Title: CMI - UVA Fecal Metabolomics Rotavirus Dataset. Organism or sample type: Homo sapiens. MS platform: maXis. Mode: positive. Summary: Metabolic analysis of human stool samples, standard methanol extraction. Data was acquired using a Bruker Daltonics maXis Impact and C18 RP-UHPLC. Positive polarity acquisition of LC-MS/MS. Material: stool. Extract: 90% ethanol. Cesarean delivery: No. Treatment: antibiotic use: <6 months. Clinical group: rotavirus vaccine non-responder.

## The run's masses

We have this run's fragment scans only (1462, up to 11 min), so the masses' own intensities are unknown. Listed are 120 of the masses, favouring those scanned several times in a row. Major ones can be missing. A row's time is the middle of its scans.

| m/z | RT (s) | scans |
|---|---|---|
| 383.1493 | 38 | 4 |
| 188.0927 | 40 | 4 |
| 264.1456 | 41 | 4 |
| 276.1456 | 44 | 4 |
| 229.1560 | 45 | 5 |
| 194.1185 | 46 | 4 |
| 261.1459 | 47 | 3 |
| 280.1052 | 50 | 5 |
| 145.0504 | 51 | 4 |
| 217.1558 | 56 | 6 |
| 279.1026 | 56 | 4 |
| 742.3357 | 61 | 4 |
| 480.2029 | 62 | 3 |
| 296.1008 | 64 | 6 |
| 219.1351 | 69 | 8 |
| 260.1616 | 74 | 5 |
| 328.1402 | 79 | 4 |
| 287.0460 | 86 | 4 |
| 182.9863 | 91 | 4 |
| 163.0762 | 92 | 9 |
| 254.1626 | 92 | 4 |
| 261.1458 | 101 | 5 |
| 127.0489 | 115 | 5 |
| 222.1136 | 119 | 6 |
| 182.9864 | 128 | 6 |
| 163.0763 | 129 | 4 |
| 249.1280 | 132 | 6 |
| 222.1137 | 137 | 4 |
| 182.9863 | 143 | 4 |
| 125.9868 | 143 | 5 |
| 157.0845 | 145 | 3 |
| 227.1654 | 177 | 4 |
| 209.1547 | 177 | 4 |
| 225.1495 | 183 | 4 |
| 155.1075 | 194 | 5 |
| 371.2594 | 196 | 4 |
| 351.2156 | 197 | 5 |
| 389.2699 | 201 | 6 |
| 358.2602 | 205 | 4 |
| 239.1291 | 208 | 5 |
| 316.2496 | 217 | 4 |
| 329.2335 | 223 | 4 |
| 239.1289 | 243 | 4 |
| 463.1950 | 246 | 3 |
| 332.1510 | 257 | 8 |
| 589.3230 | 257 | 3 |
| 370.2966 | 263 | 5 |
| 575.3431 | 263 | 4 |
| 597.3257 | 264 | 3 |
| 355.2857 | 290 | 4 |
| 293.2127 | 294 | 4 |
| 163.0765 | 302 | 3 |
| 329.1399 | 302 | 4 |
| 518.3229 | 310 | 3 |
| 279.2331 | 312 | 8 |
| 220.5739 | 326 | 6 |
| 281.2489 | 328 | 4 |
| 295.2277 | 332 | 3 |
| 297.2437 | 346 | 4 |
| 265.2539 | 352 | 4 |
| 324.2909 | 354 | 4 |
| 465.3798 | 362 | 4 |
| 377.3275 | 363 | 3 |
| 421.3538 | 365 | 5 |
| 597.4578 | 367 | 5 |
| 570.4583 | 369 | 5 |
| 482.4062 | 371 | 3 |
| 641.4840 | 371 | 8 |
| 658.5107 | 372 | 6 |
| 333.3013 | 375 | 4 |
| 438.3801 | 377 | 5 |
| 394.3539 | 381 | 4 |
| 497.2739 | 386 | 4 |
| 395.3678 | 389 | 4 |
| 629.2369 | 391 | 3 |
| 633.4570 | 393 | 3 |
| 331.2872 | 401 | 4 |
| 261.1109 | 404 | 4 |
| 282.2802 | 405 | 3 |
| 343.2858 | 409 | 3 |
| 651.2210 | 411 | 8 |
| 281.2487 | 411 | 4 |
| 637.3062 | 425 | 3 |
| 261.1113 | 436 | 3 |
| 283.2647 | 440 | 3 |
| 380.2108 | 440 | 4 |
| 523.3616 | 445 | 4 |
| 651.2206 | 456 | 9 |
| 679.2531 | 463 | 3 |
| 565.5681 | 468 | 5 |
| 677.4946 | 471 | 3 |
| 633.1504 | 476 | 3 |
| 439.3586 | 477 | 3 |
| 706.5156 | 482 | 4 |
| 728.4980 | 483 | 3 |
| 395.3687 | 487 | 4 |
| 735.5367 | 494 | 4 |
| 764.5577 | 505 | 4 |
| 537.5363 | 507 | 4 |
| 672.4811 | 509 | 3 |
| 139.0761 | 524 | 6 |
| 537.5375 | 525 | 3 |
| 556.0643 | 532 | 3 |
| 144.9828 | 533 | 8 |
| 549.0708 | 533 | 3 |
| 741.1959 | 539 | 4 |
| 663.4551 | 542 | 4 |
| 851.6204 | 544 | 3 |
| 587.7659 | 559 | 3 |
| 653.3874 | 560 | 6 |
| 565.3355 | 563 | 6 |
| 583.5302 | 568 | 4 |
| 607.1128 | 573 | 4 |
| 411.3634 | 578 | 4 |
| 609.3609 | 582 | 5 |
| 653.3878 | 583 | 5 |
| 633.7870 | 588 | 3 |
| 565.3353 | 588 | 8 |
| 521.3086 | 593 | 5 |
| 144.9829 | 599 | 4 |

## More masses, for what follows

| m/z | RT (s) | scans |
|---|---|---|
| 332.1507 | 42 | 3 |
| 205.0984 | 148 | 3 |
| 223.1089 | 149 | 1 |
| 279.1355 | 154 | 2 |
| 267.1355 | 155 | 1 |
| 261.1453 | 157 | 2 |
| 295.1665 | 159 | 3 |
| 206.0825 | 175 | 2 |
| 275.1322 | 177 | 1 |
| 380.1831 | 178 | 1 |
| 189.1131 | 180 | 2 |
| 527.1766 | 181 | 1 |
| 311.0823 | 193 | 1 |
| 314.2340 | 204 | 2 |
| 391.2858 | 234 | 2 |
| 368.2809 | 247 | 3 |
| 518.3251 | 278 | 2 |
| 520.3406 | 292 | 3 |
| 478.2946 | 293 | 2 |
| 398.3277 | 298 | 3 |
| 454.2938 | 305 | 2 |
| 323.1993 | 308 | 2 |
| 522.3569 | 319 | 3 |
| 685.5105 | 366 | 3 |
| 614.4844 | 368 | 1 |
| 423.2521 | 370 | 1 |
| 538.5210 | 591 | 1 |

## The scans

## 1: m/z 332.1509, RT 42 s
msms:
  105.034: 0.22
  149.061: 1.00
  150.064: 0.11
[M+NH4]+ of C18H18O5: Diethylene glycol dibenzoate, O=C(OCCOCCOC(=O)c1ccccc1)c1ccccc1. Confidence 0.97. Likely class: Benzene and substituted derivatives.
Candidates for C18H18O5 [M+NH4]+, with the chance of each:
  Diethylene glycol dibenzoate, O=C(OCCOCCOC(=O)c1ccccc1)c1ccccc1: 97%
  none of these: 3%
Fragment ions:
  149.061 = C9H9O2+
  105.034 = C7H5O+ benzoyl

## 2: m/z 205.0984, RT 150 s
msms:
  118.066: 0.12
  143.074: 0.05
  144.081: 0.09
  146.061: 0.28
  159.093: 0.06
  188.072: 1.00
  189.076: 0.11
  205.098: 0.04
Tryptophan, C11H12N2O2, [M+H]+, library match (level 2). SMILES NC(Cc1c[nH]c2ccccc12)C(=O)O Could also be O=C(O)CNCc1c[nH]c2ccccc12. Compound class: Indoles and derivatives.
Fragment ions:
  205.098 = precursor
  188.072 = C11H10NO2+ (NH3 lost)
  159.093 = C10H11N2+ (CH2O2 lost)
  146.061 = C9H8NO+ (C2H5NO lost)
  144.081 = C10H10N+ (CH3NO2 lost)
  118.066 = C8H8N+ (C3H5NO2 lost)

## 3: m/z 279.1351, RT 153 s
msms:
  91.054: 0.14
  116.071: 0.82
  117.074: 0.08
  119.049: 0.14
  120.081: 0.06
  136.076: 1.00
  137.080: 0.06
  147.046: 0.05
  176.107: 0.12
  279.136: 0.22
[M+H]+ of tyrosyl-proline (C14H18N2O4); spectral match. NC(Cc1ccc(O)cc1)C(=O)N1CCCC1C(=O)O. (Organic acids and derivatives / Carboxylic acids and derivatives).
Fragment ions:
  279.136 = precursor
  136.076 = C8H10NO+ tyrosine immonium
  120.081 = C8H10N+ phenylalanine immonium
  119.049 = C8H7O+
  116.071 = C5H10NO2+
  91.054 = C7H7+ benzyl/tropylium

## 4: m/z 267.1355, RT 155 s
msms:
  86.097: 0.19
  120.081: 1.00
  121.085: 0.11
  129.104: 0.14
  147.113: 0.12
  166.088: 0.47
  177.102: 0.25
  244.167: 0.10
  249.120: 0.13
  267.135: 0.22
Tentatively H-Thr-Phe-OH, CC(O)C(N)C(=O)NC(Cc1ccccc1)C(=O)O or a related isomer (C13H18N2O4, [M+H]+). Confidence 0.52. Likely class: Carboxylic acids and derivatives.
Candidates for C13H18N2O4 [M+H]+, with the chance of each:
  H-Thr-Phe-OH, CC(O)C(N)C(=O)NC(Cc1ccccc1)C(=O)O: 23%
  none of these: 77%
Fragment ions:
  267.135 = precursor
  177.102 = C10H13N2O+ (C3H6O3 lost)
  147.113 = C6H15N2O2+
  129.104 = C6H13N2O+
  120.081 = C8H10N+
  86.097 = C5H12N+

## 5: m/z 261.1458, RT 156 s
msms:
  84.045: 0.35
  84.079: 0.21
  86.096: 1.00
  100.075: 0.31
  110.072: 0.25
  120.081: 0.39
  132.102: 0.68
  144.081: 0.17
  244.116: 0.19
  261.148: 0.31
Tentatively gamma-Glutamylleucine, CC(C)CC(NC(=O)CCC(N)C(=O)O)C(=O)O or a related isomer (C11H20N2O5, [M+H]+). Confidence 0.58. Likely class: Carboxylic acids and derivatives.
Candidates for C11H20N2O5 [M+H]+, with the chance of each:
  gamma-Glutamylleucine, CC(C)CC(NC(=O)CCC(N)C(=O)O)C(=O)O: 34%
  gamma-Glu-Ile, CCC(C)C(NC(=O)CCC(N)C(=O)O)C(=O)O: 25%
  Glu-Leu, CC(C)CC(NC(=O)C(N)CCC(=O)O)C(=O)O: 5%
  none of these: 36%
Fragment ions:
  261.148 = precursor
  144.081 = C10H10N+
  132.102 = C6H14NO2+
  120.081 = C8H10N+
  100.075 = C5H10NO+
  86.096 = C5H12N+
  84.045 = C4H6NO+

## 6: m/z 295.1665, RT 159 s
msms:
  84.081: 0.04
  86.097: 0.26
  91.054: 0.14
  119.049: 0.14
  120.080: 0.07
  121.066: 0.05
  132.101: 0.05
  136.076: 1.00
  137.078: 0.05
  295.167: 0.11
Putatively H-Tyr-Leu-OH (C15H22N2O4, [M+H]+): CC(C)CC(NC(=O)C(N)Cc1ccc(O)cc1)C(=O)O The spectrum does not separate it from H-Tyr-Ile-OH (CCC(C)C(NC(=O)C(N)Cc1ccc(O)cc1)C(=O)O). Belongs to Organic acids and derivatives > Carboxylic acids and derivatives.
Fragment ions:
  295.167 = precursor
  136.076 = C8H10NO+
  132.101 = C6H14NO2+
  120.080 = C8H10N+
  119.049 = C8H7O+
  91.054 = C7H7+
  86.097 = C5H12N+
  84.081 = C5H10N+

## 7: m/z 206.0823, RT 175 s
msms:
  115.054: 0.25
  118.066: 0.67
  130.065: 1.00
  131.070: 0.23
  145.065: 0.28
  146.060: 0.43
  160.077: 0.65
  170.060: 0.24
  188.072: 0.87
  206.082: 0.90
C11H11NO3, seen as [M+H]+. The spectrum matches Indolelactic acid, c12ccccc1[nH]cc2CC(O)C(=O)O (MSI level 2). Compound class: Organoheterocyclic compounds > Indoles and derivatives.
Fragment ions:
  206.082 = precursor
  188.072 = C11H10NO2+ (H2O lost)
  170.060 = C11H8NO+ (2 H2O lost)
  160.077 = C10H10NO+ (CH2O2 lost)
  146.060 = C9H8NO+ (C2H4O2 lost)
  130.065 = C9H8N+ indolylmethyl (quinolinium)
  118.066 = C8H8N+ (C3H4O3 lost)
  115.054 = C9H7+ (C2H5NO3 lost)

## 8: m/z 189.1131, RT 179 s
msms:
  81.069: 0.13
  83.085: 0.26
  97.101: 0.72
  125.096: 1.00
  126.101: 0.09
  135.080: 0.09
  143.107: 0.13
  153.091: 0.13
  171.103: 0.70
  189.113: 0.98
Putatively Azelaic acid (C9H16O4, [M+H]+): O=C(O)CCCCCCCC(=O)O In shorthand, FA 9:1;O2. Regioisomers cannot be ruled out by MS2. Belongs to Lipids and lipid-like molecules > Fatty Acyls.
Fragment ions:
  189.113 = precursor
  171.103 = C9H15O3+ (H2O lost)
  153.091 = C9H13O2+ (2 H2O lost)
  143.107 = C8H15O2+ (CH2O2 lost)
  125.096 = C8H13O+ (CH2O2 + H2O lost)
  97.101 = C7H13+ (C2H4O4 lost)
  83.085 = C6H11+

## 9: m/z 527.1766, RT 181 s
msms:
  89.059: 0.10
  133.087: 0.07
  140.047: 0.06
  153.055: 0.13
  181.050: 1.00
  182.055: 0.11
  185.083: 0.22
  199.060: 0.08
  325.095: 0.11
Tentatively COc1cc(C(=O)OCC2OC(Oc3cc(OC)c(OC)c(OC)c3)C(O)C(O)C2O)cc(OC)c1O or a related isomer (C24H30O13, [M+H]+). Confidence 0.52. Likely class: Tannins.
Candidates for C24H30O13 [M+H]+, with the chance of each:
  COc1cc(C(=O)OCC2OC(Oc3cc(OC)c(OC)c(OC)c3)C(O)C(O)C2O)cc(OC)c1O: 12%
  COc1cc(OC)c(OC2OC(COC(=O)c3cc(OC)c(O)c(OC)c3)C(O)C(O)C2O)c(OC)c1 (in silico): 4%
  none of these: 84%
Fragment ions:
  199.060 = C9H11O5+
  181.050 = C9H9O4+
  153.055 = C8H9O3+
  133.087 = C6H13O3+
  89.059 = C4H9O2+

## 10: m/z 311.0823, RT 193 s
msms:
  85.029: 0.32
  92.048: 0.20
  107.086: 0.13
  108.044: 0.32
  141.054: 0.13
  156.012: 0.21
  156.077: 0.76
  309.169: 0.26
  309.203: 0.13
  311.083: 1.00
Tentatively Sulfadimethoxine, COc1cc(NS(=O)(=O)c2ccc(N)cc2)nc(OC)n1 (C12H14N4O4S, [M+H]+). Confidence 0.56. Likely class: Benzene and substituted derivatives.
Candidates for C12H14N4O4S [M+H]+, with the chance of each:
  Sulfadimethoxine, COc1cc(NS(=O)(=O)c2ccc(N)cc2)nc(OC)n1: 56%
  Sulfadoxine, COc1ncnc(NS(=O)(=O)c2ccc(N)cc2)c1OC: 13%
  sulphamoprine, COc1cc(OC)nc(NS(=O)(=O)c2ccc(N)cc2)n1: 7%
  none of these: 24%
Fragment ions:
  311.083 = precursor
  156.077 = C6H10N3O2+
  156.012 = C6H6NO2S+
  141.054 = C5H7N3O2+•
  108.044 = C6H6NO+
  107.086 = C8H11+
  85.029 = C4H5O2+

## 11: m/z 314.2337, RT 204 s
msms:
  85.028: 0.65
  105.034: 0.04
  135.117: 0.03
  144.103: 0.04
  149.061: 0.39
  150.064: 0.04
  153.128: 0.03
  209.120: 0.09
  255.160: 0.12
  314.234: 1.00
[M+H]+ of CAR 10:1, C17H31NO4 (rule-based lipid annotation). Double-bond position and branching are not determined.
Fragment ions:
  314.234 = precursor
  255.160 = C14H23O4+ (C3H9N lost)
  153.128 = C10H17O+
  149.061 = C9H9O2+
  144.103 = C7H14NO2+
  135.117 = C10H15+
  105.034 = C7H5O+
  85.028 = C4H5O2+

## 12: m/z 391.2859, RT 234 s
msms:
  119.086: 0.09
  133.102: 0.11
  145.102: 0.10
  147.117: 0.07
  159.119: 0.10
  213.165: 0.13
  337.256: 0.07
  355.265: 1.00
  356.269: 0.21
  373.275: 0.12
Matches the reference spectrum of cholic acid. Formula C24H40O5, ion [M+H-H2O]+, structure CC(CCC(=O)O)C1CCC2C3C(O)CC4CC(O)CCC4(C)C3CC(O)C12C. The isomer CC(CCC(=O)O)C1CCC2(O)C3C(O)CC4CC(O)CCC4(C)C3CCC12C fits about as well. Belongs to Lipids and lipid-like molecules / Steroids and steroid derivatives.
Fragment ions:
  373.275 = C24H37O3+ (H2O lost)
  355.265 = C24H35O2+ (2 H2O lost)
  213.165 = C16H21+
  147.117 = C11H15+
  145.102 = C11H13+
  133.102 = C10H13+
  119.086 = C9H11+

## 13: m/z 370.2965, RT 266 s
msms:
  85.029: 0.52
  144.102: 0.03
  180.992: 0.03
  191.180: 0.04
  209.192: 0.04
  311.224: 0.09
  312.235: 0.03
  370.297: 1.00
CAR 14:1, C21H39NO4, [M+H]+; acylcarnitine by its class-specific fragments. The chain is known only by its carbons and double bonds.
Fragment ions:
  370.297 = precursor
  311.224 = C18H31O4+ (C3H9N lost)
  191.180 = C14H23+
  144.102 = C7H14NO2+
  85.029 = C4H5O2+

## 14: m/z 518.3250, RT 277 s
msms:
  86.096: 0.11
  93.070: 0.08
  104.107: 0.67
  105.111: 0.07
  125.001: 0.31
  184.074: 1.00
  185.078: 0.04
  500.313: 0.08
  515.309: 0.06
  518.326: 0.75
[M+H]+ of LPC 18:3, C26H48NO7P (rule-based lipid annotation). The chain is known only by its carbons and double bonds.
Fragment ions:
  518.326 = precursor
  184.074 = C5H15NO4P+
  125.001 = C2H6O4P+
  104.107 = C5H14NO+
  93.070 = C7H9+

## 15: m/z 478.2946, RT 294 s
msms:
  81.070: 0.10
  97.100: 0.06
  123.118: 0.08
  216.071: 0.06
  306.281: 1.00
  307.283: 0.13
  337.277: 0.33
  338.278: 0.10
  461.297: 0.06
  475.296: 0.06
Level 3: LPE 18:2 | C23H44NO7P | [M+H]+. Double-bond position and branching are not determined.
Fragment ions:
  123.118 = C9H15+
  81.070 = C6H9+

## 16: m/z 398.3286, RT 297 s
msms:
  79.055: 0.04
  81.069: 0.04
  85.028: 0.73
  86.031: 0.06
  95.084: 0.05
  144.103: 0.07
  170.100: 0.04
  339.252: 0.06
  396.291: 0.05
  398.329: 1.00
CAR 16:1, C23H43NO4, [M+H]+; acylcarnitine by its class-specific fragments. Double-bond position and branching are not determined.
Fragment ions:
  398.329 = precursor
  144.103 = C7H14NO2+
  85.028 = C4H5O2+
  81.069 = C6H9+
  79.055 = C6H7+

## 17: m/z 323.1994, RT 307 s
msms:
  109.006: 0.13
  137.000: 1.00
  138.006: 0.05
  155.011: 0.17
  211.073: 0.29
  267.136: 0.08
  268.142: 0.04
[M+H]+ of C15H31O5P, probably butyl 3-dibutoxyphosphorylpropanoate, CCCCOC(=O)CCP(=O)(OCCCC)OCCCC. Confidence 0.72. Likely class: Organic phosphonic acids and derivatives.
Candidates for C15H31O5P [M+H]+, with the chance of each:
  butyl 3-dibutoxyphosphorylpropanoate, CCCCOC(=O)CCP(=O)(OCCCC)OCCCC: 72%
  none of these: 28%
Fragment ions:
  267.136 = C11H24O5P+ (C4H8 lost)
  211.073 = C7H16O5P+
  155.011 = C3H8O5P+
  137.000 = C3H6O4P+
  109.006 = C2H6O3P+

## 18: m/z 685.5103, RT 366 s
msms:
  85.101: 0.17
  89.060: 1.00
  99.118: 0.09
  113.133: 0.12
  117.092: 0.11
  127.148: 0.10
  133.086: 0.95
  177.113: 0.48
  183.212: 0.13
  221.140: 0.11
Tentatively CCCCCCCCCCCCCOCCOCCOCCOCCOCCOCCOCCOCCOCCOCCOCCO or a related isomer (C35H72O12, [M+H]+). Confidence 0.51. Likely class: Organooxygen compounds.
Candidates for C35H72O12 [M+H]+, with the chance of each:
  CCCCCCCCCCCCCOCCOCCOCCOCCOCCOCCOCCOCCOCCOCCOCCO: 37%
  CC(C)CCCCCCCCCCOCCOCCOCCOCCOCCOCCOCCOCCOCCOCCOCCO: 4%
  none of these: 59%
Fragment ions:
  183.212 = C13H27+
  177.113 = C8H17O4+
  133.086 = C6H13O3+
  127.148 = C9H19+
  117.092 = C6H13O2+
  113.133 = C8H17+
  99.118 = C7H15+
  89.060 = C4H9O2+
  85.101 = C6H13+

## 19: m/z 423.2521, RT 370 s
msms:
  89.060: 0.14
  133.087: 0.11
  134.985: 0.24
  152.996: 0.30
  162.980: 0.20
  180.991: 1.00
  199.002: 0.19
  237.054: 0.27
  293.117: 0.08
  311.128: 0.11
[M+H]+ of C20H39O7P, probably dibutyl 2-dibutoxyphosphorylbutanedioate, CCCCOC(=O)CC(C(=O)OCCCC)P(=O)(OCCCC)OCCCC. Confidence 0.75.
Candidates for C20H39O7P [M+H]+, with the chance of each:
  dibutyl 2-dibutoxyphosphorylbutanedioate, CCCCOC(=O)CC(C(=O)OCCCC)P(=O)(OCCCC)OCCCC: 75%
  none of these: 25%
Fragment ions:
  293.117 = C12H22O6P+
  199.002 = C4H8O7P+
  180.991 = C4H6O6P+
  162.980 = C4H4O5P+
  152.996 = C3H6O5P+
  134.985 = C3H4O4P+
  133.087 = C6H13O3+
  89.060 = C4H9O2+

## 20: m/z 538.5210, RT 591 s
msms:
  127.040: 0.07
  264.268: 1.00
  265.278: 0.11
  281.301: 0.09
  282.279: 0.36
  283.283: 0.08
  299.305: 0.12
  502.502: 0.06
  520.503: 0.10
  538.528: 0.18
[M+H]+ of Cer 18:1;O2/16:0, C34H67NO3 (rule-based lipid annotation).
Fragment ions:
  282.279 = C18H36NO+
  127.040 = C6H7O3+

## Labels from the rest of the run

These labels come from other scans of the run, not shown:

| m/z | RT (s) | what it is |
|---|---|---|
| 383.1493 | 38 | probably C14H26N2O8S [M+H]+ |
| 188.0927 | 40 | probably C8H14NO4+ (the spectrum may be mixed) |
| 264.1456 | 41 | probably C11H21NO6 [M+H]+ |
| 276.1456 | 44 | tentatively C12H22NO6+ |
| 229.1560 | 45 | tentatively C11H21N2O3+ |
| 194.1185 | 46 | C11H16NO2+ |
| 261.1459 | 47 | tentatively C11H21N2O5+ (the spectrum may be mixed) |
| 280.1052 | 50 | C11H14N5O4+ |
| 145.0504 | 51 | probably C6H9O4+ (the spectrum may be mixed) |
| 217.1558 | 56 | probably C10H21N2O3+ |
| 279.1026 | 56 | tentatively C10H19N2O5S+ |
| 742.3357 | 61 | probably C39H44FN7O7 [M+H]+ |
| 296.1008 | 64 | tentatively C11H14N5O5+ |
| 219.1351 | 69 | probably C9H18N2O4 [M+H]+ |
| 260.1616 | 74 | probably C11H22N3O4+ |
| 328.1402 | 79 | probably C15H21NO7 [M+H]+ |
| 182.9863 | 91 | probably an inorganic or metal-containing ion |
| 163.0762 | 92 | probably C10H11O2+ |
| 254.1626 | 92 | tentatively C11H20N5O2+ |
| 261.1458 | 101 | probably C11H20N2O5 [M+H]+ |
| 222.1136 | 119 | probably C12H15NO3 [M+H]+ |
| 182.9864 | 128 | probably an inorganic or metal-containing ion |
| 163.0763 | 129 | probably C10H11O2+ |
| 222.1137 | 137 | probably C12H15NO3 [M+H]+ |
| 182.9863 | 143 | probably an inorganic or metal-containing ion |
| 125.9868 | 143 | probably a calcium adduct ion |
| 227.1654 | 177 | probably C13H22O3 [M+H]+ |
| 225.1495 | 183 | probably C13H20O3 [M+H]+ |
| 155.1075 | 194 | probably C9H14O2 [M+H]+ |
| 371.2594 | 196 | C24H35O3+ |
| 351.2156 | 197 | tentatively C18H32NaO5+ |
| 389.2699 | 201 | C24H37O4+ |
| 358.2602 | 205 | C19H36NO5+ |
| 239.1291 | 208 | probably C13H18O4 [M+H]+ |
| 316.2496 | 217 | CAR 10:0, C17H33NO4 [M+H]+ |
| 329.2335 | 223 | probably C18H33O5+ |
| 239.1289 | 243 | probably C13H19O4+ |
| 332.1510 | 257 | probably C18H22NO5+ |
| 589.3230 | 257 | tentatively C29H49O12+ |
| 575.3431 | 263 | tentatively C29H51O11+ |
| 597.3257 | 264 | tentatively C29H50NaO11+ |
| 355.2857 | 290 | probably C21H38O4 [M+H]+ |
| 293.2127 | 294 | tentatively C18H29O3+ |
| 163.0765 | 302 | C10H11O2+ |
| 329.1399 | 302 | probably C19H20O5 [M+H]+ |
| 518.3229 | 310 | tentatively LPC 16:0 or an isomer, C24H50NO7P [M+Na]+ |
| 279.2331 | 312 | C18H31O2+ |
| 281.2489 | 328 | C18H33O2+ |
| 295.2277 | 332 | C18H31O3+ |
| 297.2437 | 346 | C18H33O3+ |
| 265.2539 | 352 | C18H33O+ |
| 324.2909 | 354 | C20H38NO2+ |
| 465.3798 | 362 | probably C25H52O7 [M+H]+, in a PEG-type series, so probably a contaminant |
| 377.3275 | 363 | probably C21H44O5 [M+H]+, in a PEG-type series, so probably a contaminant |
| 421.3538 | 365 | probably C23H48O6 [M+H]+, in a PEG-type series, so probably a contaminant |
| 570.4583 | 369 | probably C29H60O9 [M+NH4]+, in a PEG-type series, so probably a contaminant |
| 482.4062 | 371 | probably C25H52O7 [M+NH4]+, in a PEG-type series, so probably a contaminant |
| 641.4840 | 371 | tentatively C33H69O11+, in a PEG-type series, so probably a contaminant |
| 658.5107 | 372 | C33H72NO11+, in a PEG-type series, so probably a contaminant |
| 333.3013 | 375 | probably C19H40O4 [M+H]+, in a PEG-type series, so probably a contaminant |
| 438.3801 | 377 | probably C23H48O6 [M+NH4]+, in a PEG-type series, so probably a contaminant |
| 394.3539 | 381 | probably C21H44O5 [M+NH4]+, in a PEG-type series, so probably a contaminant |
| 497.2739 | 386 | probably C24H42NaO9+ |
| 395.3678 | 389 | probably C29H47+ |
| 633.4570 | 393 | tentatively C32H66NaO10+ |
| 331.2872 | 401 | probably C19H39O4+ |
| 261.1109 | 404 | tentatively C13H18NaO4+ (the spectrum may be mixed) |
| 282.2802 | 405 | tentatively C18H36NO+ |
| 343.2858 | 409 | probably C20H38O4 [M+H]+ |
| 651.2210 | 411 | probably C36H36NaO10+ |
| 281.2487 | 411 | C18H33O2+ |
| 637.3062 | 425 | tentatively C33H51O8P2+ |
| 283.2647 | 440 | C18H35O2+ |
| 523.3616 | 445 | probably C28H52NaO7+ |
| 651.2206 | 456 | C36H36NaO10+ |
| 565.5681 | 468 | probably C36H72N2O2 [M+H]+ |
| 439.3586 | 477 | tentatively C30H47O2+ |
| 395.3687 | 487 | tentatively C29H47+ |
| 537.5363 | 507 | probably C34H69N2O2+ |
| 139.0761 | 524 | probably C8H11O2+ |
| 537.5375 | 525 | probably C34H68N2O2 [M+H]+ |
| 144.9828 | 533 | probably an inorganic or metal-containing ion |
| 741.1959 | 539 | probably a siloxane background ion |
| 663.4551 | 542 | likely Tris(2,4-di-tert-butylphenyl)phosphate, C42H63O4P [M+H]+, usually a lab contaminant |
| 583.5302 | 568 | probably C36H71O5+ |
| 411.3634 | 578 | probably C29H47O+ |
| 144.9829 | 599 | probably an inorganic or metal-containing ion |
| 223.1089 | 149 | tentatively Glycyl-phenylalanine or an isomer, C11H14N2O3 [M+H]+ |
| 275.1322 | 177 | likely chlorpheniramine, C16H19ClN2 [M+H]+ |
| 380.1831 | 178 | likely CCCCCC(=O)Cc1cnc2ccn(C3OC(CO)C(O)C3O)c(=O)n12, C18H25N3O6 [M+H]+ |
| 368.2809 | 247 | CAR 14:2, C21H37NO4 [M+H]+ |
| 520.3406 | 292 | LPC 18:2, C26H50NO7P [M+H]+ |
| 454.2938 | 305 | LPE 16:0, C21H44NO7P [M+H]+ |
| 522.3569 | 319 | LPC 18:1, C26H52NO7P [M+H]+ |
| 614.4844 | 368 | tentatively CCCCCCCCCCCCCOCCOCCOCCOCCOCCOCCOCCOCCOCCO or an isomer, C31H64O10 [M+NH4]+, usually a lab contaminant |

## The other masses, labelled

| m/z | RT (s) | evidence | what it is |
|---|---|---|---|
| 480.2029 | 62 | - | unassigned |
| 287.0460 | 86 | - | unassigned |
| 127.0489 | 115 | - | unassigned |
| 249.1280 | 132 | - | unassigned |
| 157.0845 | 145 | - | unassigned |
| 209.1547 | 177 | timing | probably [M+H-H2O]+ of the molecule that gives 227.1654 (C13H22O3) |
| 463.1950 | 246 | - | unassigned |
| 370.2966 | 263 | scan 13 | CAR 14:1, C21H39NO4 [M+H]+ |
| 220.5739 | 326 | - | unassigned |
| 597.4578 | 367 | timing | probably [M+H]+ of the molecule that gives 614.4844 (tentatively CCCCCCCCCCCCCOCCOCCOCCOCCOCCOCCOCCOCCOCCO or an isomer), usually a lab contaminant |
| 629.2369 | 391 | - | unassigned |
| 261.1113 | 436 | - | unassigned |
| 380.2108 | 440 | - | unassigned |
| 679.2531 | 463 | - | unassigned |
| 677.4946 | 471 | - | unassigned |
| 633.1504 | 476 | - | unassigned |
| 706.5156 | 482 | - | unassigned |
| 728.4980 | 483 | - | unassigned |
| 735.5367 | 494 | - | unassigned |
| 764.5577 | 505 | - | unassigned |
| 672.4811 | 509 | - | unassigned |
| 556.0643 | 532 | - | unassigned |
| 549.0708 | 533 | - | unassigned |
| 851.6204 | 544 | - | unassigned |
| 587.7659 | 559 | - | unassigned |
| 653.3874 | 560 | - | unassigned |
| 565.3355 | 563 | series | probably an ethoxylated polymer, one of a series with steps of C2H4O |
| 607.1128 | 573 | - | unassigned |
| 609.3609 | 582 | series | probably an ethoxylated polymer, one of a series with steps of C2H4O |
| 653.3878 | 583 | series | probably an ethoxylated polymer, one of a series with steps of C2H4O |
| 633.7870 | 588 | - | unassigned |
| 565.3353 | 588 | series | probably an ethoxylated polymer, one of a series with steps of C2H4O |
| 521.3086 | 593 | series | probably an ethoxylated polymer, one of a series with steps of C2H4O |
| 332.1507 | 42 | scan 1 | Diethylene glycol dibenzoate, C18H18O5 [M+NH4]+, usually a lab contaminant |
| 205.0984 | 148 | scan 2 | putatively Tryptophan or an isomer, C11H12N2O2 [M+H]+ |
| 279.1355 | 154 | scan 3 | putatively tyrosyl-proline, C14H18N2O4 [M+H]+ |
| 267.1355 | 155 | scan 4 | tentatively H-Thr-Phe-OH or an isomer, C13H18N2O4 [M+H]+ |
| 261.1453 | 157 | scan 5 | tentatively gamma-Glutamylleucine or an isomer, C11H20N2O5 [M+H]+ |
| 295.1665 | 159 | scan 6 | putatively H-Tyr-Leu-OH or an isomer, C15H22N2O4 [M+H]+ |
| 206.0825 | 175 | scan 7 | putatively Indolelactic acid, C11H11NO3 [M+H]+ |
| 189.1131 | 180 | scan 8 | putatively Azelaic acid, C9H16O4 [M+H]+ |
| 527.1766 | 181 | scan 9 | tentatively COc1cc(C(=O)OCC2OC(Oc3cc(OC)c(OC)c(OC)c3)C(O)C(O)C2O)cc(OC)c1O or an isomer, C24H30O13 [M+H]+ |
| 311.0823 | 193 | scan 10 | tentatively Sulfadimethoxine, C12H14N4O4S [M+H]+, often an added standard |
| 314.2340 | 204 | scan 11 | CAR 10:1, C17H31NO4 [M+H]+ |
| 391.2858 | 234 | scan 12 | putatively cholic acid or an isomer, C24H40O5 [M+H-H2O]+ |
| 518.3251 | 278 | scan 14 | LPC 18:3, C26H48NO7P [M+H]+ |
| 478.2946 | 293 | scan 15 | LPE 18:2, C23H44NO7P [M+H]+ |
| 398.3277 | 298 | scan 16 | CAR 16:1, C23H43NO4 [M+H]+ |
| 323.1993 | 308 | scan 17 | likely butyl 3-dibutoxyphosphorylpropanoate, C15H31O5P [M+H]+, usually a lab contaminant |
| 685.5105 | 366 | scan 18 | tentatively CCCCCCCCCCCCCOCCOCCOCCOCCOCCOCCOCCOCCOCCOCCOCCO or an isomer, C35H72O12 [M+H]+, usually a lab contaminant |
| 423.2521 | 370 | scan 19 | likely dibutyl 2-dibutoxyphosphorylbutanedioate, C20H39O7P [M+H]+, usually a lab contaminant |
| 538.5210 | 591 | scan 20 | Cer 18:1;O2/16:0, C34H67NO3 [M+H]+ |

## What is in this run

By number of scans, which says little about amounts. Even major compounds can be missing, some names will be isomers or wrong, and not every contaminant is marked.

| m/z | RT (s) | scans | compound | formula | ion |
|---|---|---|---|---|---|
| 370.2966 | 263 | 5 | CAR 14:1 | C21H39NO4 | [M+H]+ |
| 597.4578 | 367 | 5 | tentatively CCCCCCCCCCCCCOCCOCCOCCOCCOCCOCCOCCOCCOCCO or an isomer, usually a lab contaminant | C31H64O10 | probably [M+H]+ |
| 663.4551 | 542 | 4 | likely Tris(2,4-di-tert-butylphenyl)phosphate, usually a lab contaminant | C42H63O4P | [M+H]+ |
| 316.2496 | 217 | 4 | CAR 10:0 | C17H33NO4 | [M+H]+ |
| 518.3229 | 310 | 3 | tentatively LPC 16:0 or an isomer | C24H50NO7P | [M+Na]+ |
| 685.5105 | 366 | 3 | tentatively CCCCCCCCCCCCCOCCOCCOCCOCCOCCOCCOCCOCCOCCOCCOCCO or an isomer, usually a lab contaminant | C35H72O12 | [M+H]+ |
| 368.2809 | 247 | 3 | CAR 14:2 | C21H37NO4 | [M+H]+ |
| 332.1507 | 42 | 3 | Diethylene glycol dibenzoate, usually a lab contaminant | C18H18O5 | [M+NH4]+ |
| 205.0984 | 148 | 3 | putatively Tryptophan or an isomer | C11H12N2O2 | [M+H]+ |
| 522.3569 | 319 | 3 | LPC 18:1 | C26H52NO7P | [M+H]+ |
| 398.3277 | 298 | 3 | CAR 16:1 | C23H43NO4 | [M+H]+ |
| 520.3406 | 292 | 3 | LPC 18:2 | C26H50NO7P | [M+H]+ |
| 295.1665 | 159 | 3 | putatively H-Tyr-Leu-OH or an isomer | C15H22N2O4 | [M+H]+ |
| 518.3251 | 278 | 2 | LPC 18:3 | C26H48NO7P | [M+H]+ |
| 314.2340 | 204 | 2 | CAR 10:1 | C17H31NO4 | [M+H]+ |
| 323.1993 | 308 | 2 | likely butyl 3-dibutoxyphosphorylpropanoate, usually a lab contaminant | C15H31O5P | [M+H]+ |
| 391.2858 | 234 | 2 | putatively cholic acid or an isomer | C24H40O5 | [M+H-H2O]+ |
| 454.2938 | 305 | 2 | LPE 16:0 | C21H44NO7P | [M+H]+ |
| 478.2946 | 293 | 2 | LPE 18:2 | C23H44NO7P | [M+H]+ |
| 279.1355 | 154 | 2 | putatively tyrosyl-proline | C14H18N2O4 | [M+H]+ |
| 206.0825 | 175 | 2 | putatively Indolelactic acid | C11H11NO3 | [M+H]+ |
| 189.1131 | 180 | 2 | putatively Azelaic acid | C9H16O4 | [M+H]+ |
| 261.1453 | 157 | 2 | tentatively gamma-Glutamylleucine or an isomer | C11H20N2O5 | [M+H]+ |
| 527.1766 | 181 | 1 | tentatively COc1cc(C(=O)OCC2OC(Oc3cc(OC)c(OC)c(OC)c3)C(O)C(O)C2O)cc(OC)c1O or an isomer | C24H30O13 | [M+H]+ |
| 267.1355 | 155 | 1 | tentatively H-Thr-Phe-OH or an isomer | C13H18N2O4 | [M+H]+ |
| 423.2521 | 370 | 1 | likely dibutyl 2-dibutoxyphosphorylbutanedioate, usually a lab contaminant | C20H39O7P | [M+H]+ |
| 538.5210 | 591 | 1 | Cer 18:1;O2/16:0 | C34H67NO3 | [M+H]+ |
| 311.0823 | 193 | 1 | tentatively Sulfadimethoxine, often an added standard | C12H14N4O4S | [M+H]+ |
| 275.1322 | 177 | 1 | likely chlorpheniramine | C16H19ClN2 | [M+H]+ |
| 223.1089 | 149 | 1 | tentatively Glycyl-phenylalanine or an isomer | C11H14N2O3 | [M+H]+ |
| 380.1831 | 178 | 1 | likely CCCCCC(=O)Cc1cnc2ccn(C3OC(CO)C(O)C3O)c(=O)n12 | C18H25N3O6 | [M+H]+ |